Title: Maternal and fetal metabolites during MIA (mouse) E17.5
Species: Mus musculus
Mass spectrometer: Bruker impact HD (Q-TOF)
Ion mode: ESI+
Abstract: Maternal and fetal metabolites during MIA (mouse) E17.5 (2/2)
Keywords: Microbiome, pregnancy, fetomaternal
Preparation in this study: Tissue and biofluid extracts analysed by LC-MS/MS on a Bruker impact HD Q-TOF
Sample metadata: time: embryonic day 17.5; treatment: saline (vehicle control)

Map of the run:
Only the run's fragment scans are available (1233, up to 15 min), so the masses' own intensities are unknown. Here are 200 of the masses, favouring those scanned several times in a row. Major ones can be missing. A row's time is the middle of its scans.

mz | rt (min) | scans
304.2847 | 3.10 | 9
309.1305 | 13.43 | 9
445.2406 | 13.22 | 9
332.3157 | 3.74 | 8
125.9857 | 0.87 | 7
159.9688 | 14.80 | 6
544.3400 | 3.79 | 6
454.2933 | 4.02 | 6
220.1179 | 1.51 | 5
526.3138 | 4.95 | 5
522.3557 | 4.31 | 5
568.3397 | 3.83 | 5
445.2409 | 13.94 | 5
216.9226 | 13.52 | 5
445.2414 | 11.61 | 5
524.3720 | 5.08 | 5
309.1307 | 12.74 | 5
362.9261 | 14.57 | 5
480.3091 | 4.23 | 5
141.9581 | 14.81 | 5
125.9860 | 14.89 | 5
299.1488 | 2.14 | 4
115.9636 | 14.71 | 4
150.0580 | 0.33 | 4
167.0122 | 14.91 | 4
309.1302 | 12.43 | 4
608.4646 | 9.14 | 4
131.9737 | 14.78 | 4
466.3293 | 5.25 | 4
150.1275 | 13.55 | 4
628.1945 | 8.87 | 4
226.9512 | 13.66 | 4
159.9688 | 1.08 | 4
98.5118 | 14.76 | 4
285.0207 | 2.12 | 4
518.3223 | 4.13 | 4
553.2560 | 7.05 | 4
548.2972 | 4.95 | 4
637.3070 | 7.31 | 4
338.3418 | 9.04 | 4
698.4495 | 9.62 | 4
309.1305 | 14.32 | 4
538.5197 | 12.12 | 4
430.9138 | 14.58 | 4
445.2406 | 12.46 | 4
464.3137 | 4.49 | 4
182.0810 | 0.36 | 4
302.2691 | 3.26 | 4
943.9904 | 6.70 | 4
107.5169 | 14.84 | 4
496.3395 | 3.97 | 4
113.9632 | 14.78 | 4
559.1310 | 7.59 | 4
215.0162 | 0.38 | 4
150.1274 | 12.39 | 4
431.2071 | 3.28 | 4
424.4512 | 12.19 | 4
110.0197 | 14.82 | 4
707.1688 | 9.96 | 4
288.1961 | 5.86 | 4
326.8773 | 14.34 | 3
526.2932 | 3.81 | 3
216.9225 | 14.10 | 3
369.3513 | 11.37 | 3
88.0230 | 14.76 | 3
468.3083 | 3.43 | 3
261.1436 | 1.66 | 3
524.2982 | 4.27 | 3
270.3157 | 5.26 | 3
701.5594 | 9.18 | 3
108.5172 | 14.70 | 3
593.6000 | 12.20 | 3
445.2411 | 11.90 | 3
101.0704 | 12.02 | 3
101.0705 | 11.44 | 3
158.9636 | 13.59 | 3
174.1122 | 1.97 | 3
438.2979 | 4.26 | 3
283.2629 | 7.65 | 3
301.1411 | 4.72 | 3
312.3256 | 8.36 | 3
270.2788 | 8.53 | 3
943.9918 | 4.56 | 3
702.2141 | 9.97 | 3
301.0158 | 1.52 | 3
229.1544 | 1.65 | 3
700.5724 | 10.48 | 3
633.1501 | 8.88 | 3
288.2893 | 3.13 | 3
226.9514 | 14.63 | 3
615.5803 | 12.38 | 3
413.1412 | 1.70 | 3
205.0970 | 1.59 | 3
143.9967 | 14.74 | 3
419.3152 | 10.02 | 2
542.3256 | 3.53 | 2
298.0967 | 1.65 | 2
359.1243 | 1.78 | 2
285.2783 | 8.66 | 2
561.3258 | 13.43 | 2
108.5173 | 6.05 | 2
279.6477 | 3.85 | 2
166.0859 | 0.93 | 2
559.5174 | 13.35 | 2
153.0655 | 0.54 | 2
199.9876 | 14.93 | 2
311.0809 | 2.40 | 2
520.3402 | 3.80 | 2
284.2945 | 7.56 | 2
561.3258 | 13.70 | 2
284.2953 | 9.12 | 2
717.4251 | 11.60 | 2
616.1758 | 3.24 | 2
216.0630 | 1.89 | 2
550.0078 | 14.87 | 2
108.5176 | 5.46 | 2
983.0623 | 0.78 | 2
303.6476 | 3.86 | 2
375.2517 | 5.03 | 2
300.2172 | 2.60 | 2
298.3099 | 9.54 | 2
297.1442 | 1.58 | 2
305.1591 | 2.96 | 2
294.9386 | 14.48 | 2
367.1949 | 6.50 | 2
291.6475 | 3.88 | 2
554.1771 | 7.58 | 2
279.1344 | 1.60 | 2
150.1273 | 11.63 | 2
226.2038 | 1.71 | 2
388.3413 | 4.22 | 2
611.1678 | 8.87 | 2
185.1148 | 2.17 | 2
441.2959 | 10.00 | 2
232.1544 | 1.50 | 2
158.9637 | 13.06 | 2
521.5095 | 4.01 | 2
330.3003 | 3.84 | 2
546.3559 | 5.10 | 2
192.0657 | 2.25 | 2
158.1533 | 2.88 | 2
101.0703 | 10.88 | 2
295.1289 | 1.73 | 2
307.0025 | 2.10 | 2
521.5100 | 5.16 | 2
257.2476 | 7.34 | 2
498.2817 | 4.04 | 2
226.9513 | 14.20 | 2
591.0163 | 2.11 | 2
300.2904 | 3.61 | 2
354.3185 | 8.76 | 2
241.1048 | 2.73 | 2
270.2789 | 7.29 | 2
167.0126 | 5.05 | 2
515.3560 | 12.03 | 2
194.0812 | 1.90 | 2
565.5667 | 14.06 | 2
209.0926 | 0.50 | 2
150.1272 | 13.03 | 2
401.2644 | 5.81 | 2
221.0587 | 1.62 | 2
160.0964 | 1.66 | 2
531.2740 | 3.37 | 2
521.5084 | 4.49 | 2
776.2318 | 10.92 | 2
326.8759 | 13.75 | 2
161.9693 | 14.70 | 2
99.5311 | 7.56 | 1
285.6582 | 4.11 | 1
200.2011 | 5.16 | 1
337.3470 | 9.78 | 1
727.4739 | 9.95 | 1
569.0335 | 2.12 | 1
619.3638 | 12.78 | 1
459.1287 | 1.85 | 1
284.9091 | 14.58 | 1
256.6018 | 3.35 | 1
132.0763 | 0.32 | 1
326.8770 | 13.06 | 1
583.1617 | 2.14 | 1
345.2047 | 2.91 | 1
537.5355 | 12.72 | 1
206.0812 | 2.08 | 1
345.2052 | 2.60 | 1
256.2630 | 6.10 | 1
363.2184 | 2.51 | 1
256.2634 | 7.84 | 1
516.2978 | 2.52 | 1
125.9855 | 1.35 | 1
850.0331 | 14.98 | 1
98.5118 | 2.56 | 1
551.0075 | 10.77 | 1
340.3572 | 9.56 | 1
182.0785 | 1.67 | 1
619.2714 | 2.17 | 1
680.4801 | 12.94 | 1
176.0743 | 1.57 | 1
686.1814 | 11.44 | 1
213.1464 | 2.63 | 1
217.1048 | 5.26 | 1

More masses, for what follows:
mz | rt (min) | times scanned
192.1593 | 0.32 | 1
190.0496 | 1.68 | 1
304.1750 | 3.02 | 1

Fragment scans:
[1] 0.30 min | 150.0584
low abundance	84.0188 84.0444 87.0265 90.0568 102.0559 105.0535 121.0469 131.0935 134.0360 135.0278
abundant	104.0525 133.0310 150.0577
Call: Fragments: 133.0310 C5H9O2S+, 104.0525 C4H10NS+, 102.0559 C4H8NO2+, 84.0444 C4H6NO+. C5H11NO2S, seen as [M+H]+; assigned to Methionine, CSCCC(N)C(=O)O. Likely class: Carboxylic acids and derivatives.
Possible structures for C5H11NO2S [M+H]+ (probability):
  Methionine, CSCCC(N)C(=O)O (0.91)
  something else (0.09)

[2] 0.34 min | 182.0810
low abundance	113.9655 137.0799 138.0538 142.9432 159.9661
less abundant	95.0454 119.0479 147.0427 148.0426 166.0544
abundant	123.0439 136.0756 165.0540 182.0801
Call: The precursor loses H3N (ammonia) to 165.0540, CH2O2 (formic acid (or H2O + CO)) to 136.0756. Marker ions: 136.0756 tyrosine immonium. Level 3: C9H11NO3 | [M+H]+ | Tyrosine or isomer | NC(Cc1ccc(O)cc1)C(=O)O

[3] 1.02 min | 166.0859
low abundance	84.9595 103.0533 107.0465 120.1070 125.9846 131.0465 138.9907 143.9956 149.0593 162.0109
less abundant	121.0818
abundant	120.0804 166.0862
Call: The precursor loses H3N (ammonia) to 149.0593, CH2O2 (formic acid (or H2O + CO)) to 120.0804. Marker ions: 120.0804 phenylalanine immonium. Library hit: Phenylalanine; C9H11NO2; [M+H]+; NC(Cc1ccccc1)C(=O)O. Class: Organic acids and derivatives / Carboxylic acids and derivatives.

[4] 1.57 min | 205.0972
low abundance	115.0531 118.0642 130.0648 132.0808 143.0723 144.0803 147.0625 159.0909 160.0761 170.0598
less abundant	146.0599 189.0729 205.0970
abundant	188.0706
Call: Fragment formulas: 188.0706 C11H10NO2+, 146.0599 C9H8NO+, 144.0803 C10H10N+, 118.0642 C8H8N+. Level 2: Tryptophan | C11H12N2O2 | [M+H]+ | c1cccc2[nH]cc(CC(N)C(=O)O)c12 Alternative with the same formula: O=C(O)CNCc1c[nH]c2ccccc12. Class: Organoheterocyclic compounds > Indoles and derivatives.

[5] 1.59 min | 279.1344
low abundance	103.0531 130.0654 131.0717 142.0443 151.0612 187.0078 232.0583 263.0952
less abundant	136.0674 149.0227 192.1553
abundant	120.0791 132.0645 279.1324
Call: Fragments: 149.0227 C8H5O3+, 132.0645 C5H10NO3+. Likely NC(Cc1ccccc1)C(=O)N1CC(O)CC1C(=O)O or a close isomer (C14H18N2O4, [M+H]+).

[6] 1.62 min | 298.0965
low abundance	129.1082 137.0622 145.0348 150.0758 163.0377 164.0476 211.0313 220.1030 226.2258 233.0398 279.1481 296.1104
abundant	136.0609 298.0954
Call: [M+H]+ of C11H15N5O3S: 5'-methylthioadenosine, CSCC1OC(n2cnc3c(N)ncnc32)C(O)C1O, or an isomer much like it. Likely class: 5'-deoxyribonucleosides.
Possible structures for C11H15N5O3S [M+H]+ (probability):
  5'-methylthioadenosine, CSCC1OC(n2cnc3c(N)ncnc32)C(O)C1O (0.46)
  something else (0.54)

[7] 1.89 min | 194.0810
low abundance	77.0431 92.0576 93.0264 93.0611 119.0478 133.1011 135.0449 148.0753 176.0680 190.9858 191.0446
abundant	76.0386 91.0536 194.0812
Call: Diagnostic: 91.0536 benzyl/tropylium. Putatively Phenylacetylglycine (C10H11NO3, [M+H]+): O=C(O)CNC(=O)Cc1ccccc1

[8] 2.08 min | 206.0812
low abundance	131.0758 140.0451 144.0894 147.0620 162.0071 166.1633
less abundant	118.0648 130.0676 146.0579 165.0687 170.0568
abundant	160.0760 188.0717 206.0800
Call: Neutral losses: H2O to 188.0717, CH2O2 to 160.0760. [M+H]+ of C11H11NO3; best candidate, uncertain: Indolelactic acid, O=C(O)C(O)Cc1c[nH]c2ccccc12. Likely class: Indoles and derivatives. A better scan would help confirm this.
Possible structures for C11H11NO3 [M+H]+ (probability):
  Indolelactic acid, O=C(O)C(O)Cc1c[nH]c2ccccc12 (0.60)
  2-hydroxy-3-(1H-indol-7-yl)propanoic acid, O=C(O)C(O)Cc1cccc2cc[nH]c12 (0.09)
  something else (0.31)

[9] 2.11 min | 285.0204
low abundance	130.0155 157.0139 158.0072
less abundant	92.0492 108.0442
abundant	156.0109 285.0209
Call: Fragment formulas: 156.0109 C6H6NO2S+, 108.0442 C6H6NO+, 92.0492 C6H6N+. [M+H]+ of C10H9ClN4O2S; best candidate, uncertain: Sulfachloropyridazine, Nc1ccc(S(=O)(=O)Nc2ccc(Cl)nn2)cc1. Likely class: Benzene and substituted derivatives.
Possible structures for C10H9ClN4O2S [M+H]+ (probability):
  Sulfachloropyridazine, Nc1ccc(S(=O)(=O)Nc2ccc(Cl)nn2)cc1 (0.59)
  Sulfaclozine, Nc1ccc(S(=O)(=O)Nc2cncc(Cl)n2)cc1 (0.04)
  something else (0.37)

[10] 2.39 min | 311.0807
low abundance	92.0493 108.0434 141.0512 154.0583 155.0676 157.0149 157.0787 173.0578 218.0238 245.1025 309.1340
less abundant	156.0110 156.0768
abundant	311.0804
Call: Assigned ions: 156.0768 C6H10N3O2+, 156.0110 C6H6NO2S+. Sulfadimethoxine, C12H14N4O4S, [M+H]+, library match (level 2). SMILES COc1cc(NS(=O)(=O)c2ccc(N)cc2)nc(OC)n1 Could also be Sulfadoxine (COc1ncnc(NS(=O)(=O)c2ccc(N)cc2)c1OC).

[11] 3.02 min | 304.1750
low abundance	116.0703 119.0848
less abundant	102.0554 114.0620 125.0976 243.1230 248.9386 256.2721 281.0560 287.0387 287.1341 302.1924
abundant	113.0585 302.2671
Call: Probably CAR 7:1;O2, C14H25NO6, as [M+H]+. A better scan would help confirm this.

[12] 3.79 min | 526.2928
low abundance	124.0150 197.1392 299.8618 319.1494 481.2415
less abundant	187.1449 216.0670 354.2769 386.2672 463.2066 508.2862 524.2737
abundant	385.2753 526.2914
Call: Assigned product ions: 508.2862 C27H43NO6P+, 385.2753 C25H37O3+, 216.0670 C12H10NO3+, 124.0150 C2H7NO3P+. Lipid: LPE 22:6 (C27H44NO7P, [M+H]+).

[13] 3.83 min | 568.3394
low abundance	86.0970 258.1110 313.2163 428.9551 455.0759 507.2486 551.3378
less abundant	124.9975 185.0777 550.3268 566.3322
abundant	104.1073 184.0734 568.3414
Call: Fragments: 184.0734 C5H15NO4P+, 104.1073 C5H14NO+. Fragments are those of a lysophosphatidylcholine. Mass fits LPC 22:6, C30H50NO7P, as [M+H]+.

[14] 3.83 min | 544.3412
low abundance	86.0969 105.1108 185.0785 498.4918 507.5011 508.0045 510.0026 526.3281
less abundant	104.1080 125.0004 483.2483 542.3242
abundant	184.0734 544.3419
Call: Assigned ions: 526.3281 C28H49NO6P+, 184.0734 C5H15NO4P+, 125.0004 C2H6O4P+, 104.1080 C5H14NO+. Level 3: LPC 20:4 | C28H50NO7P | [M+H]+.

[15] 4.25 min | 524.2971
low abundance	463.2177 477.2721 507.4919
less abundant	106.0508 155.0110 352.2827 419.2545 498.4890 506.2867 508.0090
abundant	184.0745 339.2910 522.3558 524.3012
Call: Neutral losses: H2O to 506.2867. Assigned ions: 339.2910 C21H39O3+, 155.0110 C3H8O5P+. Probably LPS 18:1, C24H46NO9P, as [M+H]+.

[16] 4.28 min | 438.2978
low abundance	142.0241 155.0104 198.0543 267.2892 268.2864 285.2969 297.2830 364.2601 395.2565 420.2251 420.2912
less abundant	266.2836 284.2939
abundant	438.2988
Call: Assigned ions: 284.2939 C18H38NO+, 266.2836 C18H36N+, 155.0104 C3H8O5P+. Tentative: LPE O-16:1 (C21H44NO6P, [M+H]+). Double-bond position and branching are not determined.

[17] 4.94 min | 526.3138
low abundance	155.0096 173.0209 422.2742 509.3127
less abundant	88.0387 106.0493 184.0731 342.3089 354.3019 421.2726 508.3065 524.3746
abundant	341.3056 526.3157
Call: Fragments: 508.3065 C24H47NO8P+, 421.2726 C21H42O6P+, 341.3056 C21H41O3+, 106.0493 C3H8NO3+. Tentatively the lipid LPS 18:0 (C24H48NO9P, [M+H]+).

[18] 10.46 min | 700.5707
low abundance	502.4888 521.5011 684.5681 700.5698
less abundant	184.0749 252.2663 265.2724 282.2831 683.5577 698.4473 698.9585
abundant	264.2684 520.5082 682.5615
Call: Assigned ions: 682.5615 C40H76NO7+, 520.5082 C34H66NO2+, 264.2684 C18H34N+. HexCer 18:1;O2/16:0, C40H77NO8, [M+H]+; hexosylceramide by its class-specific fragments. Double-bond positions are not determined.

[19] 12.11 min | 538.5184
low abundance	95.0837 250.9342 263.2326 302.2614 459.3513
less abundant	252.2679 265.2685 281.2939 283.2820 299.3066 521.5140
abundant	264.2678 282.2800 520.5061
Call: Assigned ions: 520.5061 C34H66NO2+, 264.2678 C18H34N+. The fragments point to ceramide: Cer 18:1;O2/16:0, C34H67NO3, [M+H]+.

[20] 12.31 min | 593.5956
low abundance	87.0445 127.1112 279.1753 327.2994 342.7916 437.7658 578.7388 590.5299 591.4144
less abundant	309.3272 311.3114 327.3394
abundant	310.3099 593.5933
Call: Assigned ions: 327.3394 C20H43N2O+, 310.3099 C20H40NO+, 309.3272 C20H41N2+. Likely CCCCCCCCCCCCCCCCCC(=O)NCCNC(=O)CCCCCCCCCCCCCCCCC or a close isomer (C38H76N2O2, [M+H]+). Likely class: Fatty Acyls.

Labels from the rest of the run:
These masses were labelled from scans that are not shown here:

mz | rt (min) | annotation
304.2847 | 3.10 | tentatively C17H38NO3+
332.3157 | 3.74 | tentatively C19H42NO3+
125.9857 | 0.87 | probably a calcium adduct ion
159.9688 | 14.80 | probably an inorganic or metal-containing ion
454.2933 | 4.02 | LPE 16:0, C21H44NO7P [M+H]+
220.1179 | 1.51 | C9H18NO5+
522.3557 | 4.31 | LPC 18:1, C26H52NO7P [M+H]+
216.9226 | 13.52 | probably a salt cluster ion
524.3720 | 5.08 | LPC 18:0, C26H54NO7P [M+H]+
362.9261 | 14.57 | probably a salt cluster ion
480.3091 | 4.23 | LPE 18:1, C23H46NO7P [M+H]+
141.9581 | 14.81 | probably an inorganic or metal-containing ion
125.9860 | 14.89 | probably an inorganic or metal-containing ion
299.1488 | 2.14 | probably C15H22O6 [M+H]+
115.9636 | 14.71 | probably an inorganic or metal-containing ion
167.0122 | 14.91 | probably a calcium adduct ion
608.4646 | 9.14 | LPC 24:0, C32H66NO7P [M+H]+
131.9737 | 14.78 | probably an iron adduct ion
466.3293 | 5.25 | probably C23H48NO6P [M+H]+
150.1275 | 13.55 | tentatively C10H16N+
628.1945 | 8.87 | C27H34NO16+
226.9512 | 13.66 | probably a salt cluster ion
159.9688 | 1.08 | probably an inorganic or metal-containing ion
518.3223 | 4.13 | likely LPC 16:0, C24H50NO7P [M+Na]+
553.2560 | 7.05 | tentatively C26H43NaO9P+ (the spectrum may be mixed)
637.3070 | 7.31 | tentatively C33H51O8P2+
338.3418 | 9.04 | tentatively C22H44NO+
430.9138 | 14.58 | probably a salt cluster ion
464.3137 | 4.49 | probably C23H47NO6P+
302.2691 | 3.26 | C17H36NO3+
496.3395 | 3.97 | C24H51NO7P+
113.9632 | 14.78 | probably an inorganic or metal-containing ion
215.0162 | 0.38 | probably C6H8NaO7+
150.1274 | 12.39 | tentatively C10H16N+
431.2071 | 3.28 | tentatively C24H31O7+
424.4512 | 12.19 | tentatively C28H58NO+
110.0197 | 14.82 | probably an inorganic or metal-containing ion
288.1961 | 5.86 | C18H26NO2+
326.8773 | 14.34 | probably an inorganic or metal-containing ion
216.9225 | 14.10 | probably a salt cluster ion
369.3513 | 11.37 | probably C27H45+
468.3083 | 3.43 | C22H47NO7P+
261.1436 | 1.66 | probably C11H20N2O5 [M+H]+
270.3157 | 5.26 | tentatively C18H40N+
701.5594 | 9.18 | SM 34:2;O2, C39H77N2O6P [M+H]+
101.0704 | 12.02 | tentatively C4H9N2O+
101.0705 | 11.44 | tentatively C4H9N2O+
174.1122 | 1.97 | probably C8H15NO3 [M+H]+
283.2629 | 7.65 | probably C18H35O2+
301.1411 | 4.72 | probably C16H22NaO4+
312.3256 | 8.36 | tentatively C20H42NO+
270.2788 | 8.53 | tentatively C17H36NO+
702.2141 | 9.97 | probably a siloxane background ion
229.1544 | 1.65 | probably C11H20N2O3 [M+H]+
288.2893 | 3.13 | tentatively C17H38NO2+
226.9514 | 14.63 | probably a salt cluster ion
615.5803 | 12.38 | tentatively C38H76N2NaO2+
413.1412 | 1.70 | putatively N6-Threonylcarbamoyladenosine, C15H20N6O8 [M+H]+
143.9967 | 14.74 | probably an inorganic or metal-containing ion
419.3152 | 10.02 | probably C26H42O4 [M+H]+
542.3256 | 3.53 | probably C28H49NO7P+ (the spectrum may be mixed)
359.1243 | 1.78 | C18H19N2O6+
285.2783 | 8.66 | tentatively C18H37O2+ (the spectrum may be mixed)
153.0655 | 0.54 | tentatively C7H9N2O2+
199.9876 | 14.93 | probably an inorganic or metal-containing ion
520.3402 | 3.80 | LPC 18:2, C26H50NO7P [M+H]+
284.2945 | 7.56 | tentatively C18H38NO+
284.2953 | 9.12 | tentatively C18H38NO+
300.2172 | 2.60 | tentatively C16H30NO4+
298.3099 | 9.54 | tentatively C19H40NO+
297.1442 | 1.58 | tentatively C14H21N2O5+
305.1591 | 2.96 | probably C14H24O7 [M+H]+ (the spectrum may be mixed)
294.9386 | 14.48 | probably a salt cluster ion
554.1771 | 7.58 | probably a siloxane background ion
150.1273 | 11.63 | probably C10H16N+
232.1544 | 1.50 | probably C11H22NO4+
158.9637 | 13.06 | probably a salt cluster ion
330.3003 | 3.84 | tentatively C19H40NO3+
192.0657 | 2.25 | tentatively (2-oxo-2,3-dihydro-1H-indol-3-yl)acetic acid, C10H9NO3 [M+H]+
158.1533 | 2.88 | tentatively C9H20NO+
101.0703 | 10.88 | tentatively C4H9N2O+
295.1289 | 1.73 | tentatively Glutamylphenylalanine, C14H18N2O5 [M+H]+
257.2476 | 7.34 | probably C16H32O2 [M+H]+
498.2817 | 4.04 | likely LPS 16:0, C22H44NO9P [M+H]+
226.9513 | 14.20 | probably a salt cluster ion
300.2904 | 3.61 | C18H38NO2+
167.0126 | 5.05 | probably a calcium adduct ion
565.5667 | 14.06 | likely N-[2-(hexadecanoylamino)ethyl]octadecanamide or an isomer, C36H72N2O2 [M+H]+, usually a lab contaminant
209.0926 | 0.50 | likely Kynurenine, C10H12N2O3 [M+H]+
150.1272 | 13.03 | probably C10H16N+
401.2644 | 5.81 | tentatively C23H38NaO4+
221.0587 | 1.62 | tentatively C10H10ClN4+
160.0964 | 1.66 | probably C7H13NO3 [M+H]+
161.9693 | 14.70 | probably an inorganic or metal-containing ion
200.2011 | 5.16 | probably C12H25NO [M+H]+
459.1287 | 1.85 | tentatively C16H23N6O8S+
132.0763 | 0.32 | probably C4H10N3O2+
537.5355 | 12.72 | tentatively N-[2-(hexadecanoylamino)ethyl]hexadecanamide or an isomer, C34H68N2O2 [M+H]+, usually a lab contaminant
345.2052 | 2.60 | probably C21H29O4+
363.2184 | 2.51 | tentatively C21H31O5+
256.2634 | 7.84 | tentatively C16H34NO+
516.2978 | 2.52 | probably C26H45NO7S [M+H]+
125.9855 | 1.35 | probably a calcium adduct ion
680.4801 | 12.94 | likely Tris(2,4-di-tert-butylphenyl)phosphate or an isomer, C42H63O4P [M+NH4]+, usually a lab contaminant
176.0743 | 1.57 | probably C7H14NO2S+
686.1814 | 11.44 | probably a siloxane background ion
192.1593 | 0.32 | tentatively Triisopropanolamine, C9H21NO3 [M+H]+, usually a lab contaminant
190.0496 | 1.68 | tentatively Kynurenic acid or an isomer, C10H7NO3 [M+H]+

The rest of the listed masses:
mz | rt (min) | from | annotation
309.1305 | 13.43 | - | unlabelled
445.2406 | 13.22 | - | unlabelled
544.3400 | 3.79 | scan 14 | LPC 20:4, C28H50NO7P [M+H]+
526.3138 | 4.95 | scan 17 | tentatively LPS 18:0, C24H48NO9P [M+H]+
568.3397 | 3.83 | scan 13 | LPC 22:6, C30H50NO7P [M+H]+
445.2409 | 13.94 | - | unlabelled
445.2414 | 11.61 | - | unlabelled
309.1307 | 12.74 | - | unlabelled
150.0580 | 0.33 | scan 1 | Methionine, C5H11NO2S [M+H]+
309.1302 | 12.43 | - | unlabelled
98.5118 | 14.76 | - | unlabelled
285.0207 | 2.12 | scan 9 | tentatively Sulfachloropyridazine, C10H9ClN4O2S [M+H]+, often an added standard
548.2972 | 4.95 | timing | probably [M+Na]+ of the molecule that gives 526.3138 (tentatively LPS 18:0)
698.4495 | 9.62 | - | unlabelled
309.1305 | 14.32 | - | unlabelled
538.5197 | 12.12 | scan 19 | Cer 18:1;O2/16:0, C34H67NO3 [M+H]+
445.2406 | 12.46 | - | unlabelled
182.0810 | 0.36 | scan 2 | tentatively Tyrosine or an isomer, C9H11NO3 [M+H]+
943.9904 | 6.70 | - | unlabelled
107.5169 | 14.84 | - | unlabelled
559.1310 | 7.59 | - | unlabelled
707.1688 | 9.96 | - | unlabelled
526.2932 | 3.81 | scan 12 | LPE 22:6, C27H44NO7P [M+H]+
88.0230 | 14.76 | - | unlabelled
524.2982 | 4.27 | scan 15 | likely LPS 18:1, C24H46NO9P [M+H]+
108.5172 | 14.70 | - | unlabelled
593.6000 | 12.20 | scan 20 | likely CCCCCCCCCCCCCCCCCC(=O)NCCNC(=O)CCCCCCCCCCCCCCCCC or an isomer, C38H76N2O2 [M+H]+, usually a lab contaminant
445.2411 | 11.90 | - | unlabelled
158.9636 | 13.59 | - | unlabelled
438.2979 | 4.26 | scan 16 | tentatively LPE O-16:1 or an isomer, C21H44NO6P [M+H]+
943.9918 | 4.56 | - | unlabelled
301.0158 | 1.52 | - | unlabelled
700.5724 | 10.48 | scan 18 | HexCer 18:1;O2/16:0, C40H77NO8 [M+H]+
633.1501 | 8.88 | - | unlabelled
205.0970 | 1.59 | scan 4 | putatively Tryptophan or an isomer, C11H12N2O2 [M+H]+
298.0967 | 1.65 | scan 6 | 5'-methylthioadenosine or an isomer, C11H15N5O3S [M+H]+
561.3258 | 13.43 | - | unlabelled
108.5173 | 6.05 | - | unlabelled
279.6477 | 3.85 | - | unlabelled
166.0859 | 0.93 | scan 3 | putatively Phenylalanine, C9H11NO2 [M+H]+
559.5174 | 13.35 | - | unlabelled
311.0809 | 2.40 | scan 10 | putatively Sulfadimethoxine or an isomer, C12H14N4O4S [M+H]+, often an added standard
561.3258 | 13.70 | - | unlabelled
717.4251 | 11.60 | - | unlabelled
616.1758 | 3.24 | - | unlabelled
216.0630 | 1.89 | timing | probably [M+Na]+ of the molecule that gives 194.0812 (putatively Phenylacetylglycine)
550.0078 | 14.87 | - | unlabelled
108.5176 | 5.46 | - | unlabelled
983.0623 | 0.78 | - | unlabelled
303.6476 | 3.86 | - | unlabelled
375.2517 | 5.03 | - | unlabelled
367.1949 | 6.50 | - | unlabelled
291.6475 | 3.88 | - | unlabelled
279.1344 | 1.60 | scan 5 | likely NC(Cc1ccccc1)C(=O)N1CC(O)CC1C(=O)O or an isomer, C14H18N2O4 [M+H]+
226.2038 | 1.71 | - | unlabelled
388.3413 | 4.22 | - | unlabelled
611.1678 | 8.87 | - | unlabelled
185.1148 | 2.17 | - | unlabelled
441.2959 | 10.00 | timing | probably [M+Na]+ of the molecule that gives 419.3152 (C26H42O4)
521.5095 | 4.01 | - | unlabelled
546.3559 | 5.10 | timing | probably [M+Na]+ of the molecule that gives 524.3720 (LPC 18:0)
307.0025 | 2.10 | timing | probably [M+Na]+ of the molecule that gives 285.0207 (tentatively Sulfachloropyridazine), often an added standard
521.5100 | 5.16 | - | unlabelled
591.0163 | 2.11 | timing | probably [2M+Na]+ of the molecule that gives 285.0207 (tentatively Sulfachloropyridazine), often an added standard
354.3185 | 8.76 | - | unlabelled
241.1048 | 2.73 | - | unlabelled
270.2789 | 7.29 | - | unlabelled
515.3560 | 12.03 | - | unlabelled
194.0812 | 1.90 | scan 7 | putatively Phenylacetylglycine, C10H11NO3 [M+H]+
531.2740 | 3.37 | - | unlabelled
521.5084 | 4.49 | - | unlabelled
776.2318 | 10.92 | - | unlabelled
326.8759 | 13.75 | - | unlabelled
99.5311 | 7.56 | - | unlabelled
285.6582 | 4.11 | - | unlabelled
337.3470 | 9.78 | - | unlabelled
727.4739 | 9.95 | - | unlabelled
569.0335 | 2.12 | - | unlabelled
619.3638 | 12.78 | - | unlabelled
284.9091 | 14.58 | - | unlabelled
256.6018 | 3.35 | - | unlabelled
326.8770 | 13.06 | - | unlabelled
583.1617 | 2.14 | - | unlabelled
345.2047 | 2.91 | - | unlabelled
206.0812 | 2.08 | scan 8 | tentatively Indolelactic acid, C11H11NO3 [M+H]+
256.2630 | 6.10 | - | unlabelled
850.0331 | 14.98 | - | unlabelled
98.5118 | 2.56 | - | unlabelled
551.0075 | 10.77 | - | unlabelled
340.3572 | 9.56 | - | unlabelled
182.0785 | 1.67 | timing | probably [M+Na]+ of the molecule that gives 160.0964 (C7H13NO3)
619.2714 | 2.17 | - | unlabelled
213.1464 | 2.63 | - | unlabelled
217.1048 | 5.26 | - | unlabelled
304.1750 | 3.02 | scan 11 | likely CAR 7:1;O2, C14H25NO6 [M+H]+

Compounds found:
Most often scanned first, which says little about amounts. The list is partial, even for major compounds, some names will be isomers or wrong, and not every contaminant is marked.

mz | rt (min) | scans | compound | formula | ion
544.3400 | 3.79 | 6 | LPC 20:4 | C28H50NO7P | [M+H]+
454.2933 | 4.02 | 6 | LPE 16:0 | C21H44NO7P | [M+H]+
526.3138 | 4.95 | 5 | tentatively LPS 18:0 | C24H48NO9P | [M+H]+
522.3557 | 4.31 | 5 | LPC 18:1 | C26H52NO7P | [M+H]+
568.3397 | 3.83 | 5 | LPC 22:6 | C30H50NO7P | [M+H]+
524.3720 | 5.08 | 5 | LPC 18:0 | C26H54NO7P | [M+H]+
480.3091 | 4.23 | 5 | LPE 18:1 | C23H46NO7P | [M+H]+
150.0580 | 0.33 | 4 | Methionine | C5H11NO2S | [M+H]+
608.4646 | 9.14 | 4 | LPC 24:0 | C32H66NO7P | [M+H]+
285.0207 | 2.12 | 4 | tentatively Sulfachloropyridazine, often an added standard | C10H9ClN4O2S | [M+H]+
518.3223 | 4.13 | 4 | likely LPC 16:0 | C24H50NO7P | [M+Na]+
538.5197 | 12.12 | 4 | Cer 18:1;O2/16:0 | C34H67NO3 | [M+H]+
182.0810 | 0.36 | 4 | tentatively Tyrosine or an isomer | C9H11NO3 | [M+H]+
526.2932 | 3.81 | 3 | LPE 22:6 | C27H44NO7P | [M+H]+
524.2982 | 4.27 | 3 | likely LPS 18:1 | C24H46NO9P | [M+H]+
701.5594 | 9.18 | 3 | SM 34:2;O2 | C39H77N2O6P | [M+H]+
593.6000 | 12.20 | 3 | likely CCCCCCCCCCCCCCCCCC(=O)NCCNC(=O)CCCCCCCCCCCCCCCCC or an isomer, usually a lab contaminant | C38H76N2O2 | [M+H]+
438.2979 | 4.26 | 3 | tentatively LPE O-16:1 or an isomer | C21H44NO6P | [M+H]+
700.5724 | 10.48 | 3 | HexCer 18:1;O2/16:0 | C40H77NO8 | [M+H]+
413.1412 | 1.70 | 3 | putatively N6-Threonylcarbamoyladenosine | C15H20N6O8 | [M+H]+
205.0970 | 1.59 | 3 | putatively Tryptophan or an isomer | C11H12N2O2 | [M+H]+
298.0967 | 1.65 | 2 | 5'-methylthioadenosine or an isomer | C11H15N5O3S | [M+H]+
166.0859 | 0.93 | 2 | putatively Phenylalanine | C9H11NO2 | [M+H]+
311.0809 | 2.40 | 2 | putatively Sulfadimethoxine or an isomer, often an added standard | C12H14N4O4S | [M+H]+
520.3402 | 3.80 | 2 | LPC 18:2 | C26H50NO7P | [M+H]+
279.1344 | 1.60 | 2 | likely NC(Cc1ccccc1)C(=O)N1CC(O)CC1C(=O)O or an isomer | C14H18N2O4 | [M+H]+
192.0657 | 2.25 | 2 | tentatively (2-oxo-2,3-dihydro-1H-indol-3-yl)acetic acid | C10H9NO3 | [M+H]+
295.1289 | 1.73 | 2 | tentatively Glutamylphenylalanine | C14H18N2O5 | [M+H]+
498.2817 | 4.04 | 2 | likely LPS 16:0 | C22H44NO9P | [M+H]+
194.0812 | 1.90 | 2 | putatively Phenylacetylglycine | C10H11NO3 | [M+H]+
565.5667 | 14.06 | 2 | likely N-[2-(hexadecanoylamino)ethyl]octadecanamide or an isomer, usually a lab contaminant | C36H72N2O2 | [M+H]+
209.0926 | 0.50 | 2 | likely Kynurenine | C10H12N2O3 | [M+H]+
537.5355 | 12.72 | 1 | tentatively N-[2-(hexadecanoylamino)ethyl]hexadecanamide or an isomer, usually a lab contaminant | C34H68N2O2 | [M+H]+
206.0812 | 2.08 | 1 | tentatively Indolelactic acid | C11H11NO3 | [M+H]+
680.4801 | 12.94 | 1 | likely Tris(2,4-di-tert-butylphenyl)phosphate or an isomer, usually a lab contaminant | C42H63O4P | [M+NH4]+
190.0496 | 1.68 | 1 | tentatively Kynurenic acid or an isomer | C10H7NO3 | [M+H]+
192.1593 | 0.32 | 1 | tentatively Triisopropanolamine, usually a lab contaminant | C9H21NO3 | [M+H]+
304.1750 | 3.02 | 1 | likely CAR 7:1;O2 | C14H25NO6 | [M+H]+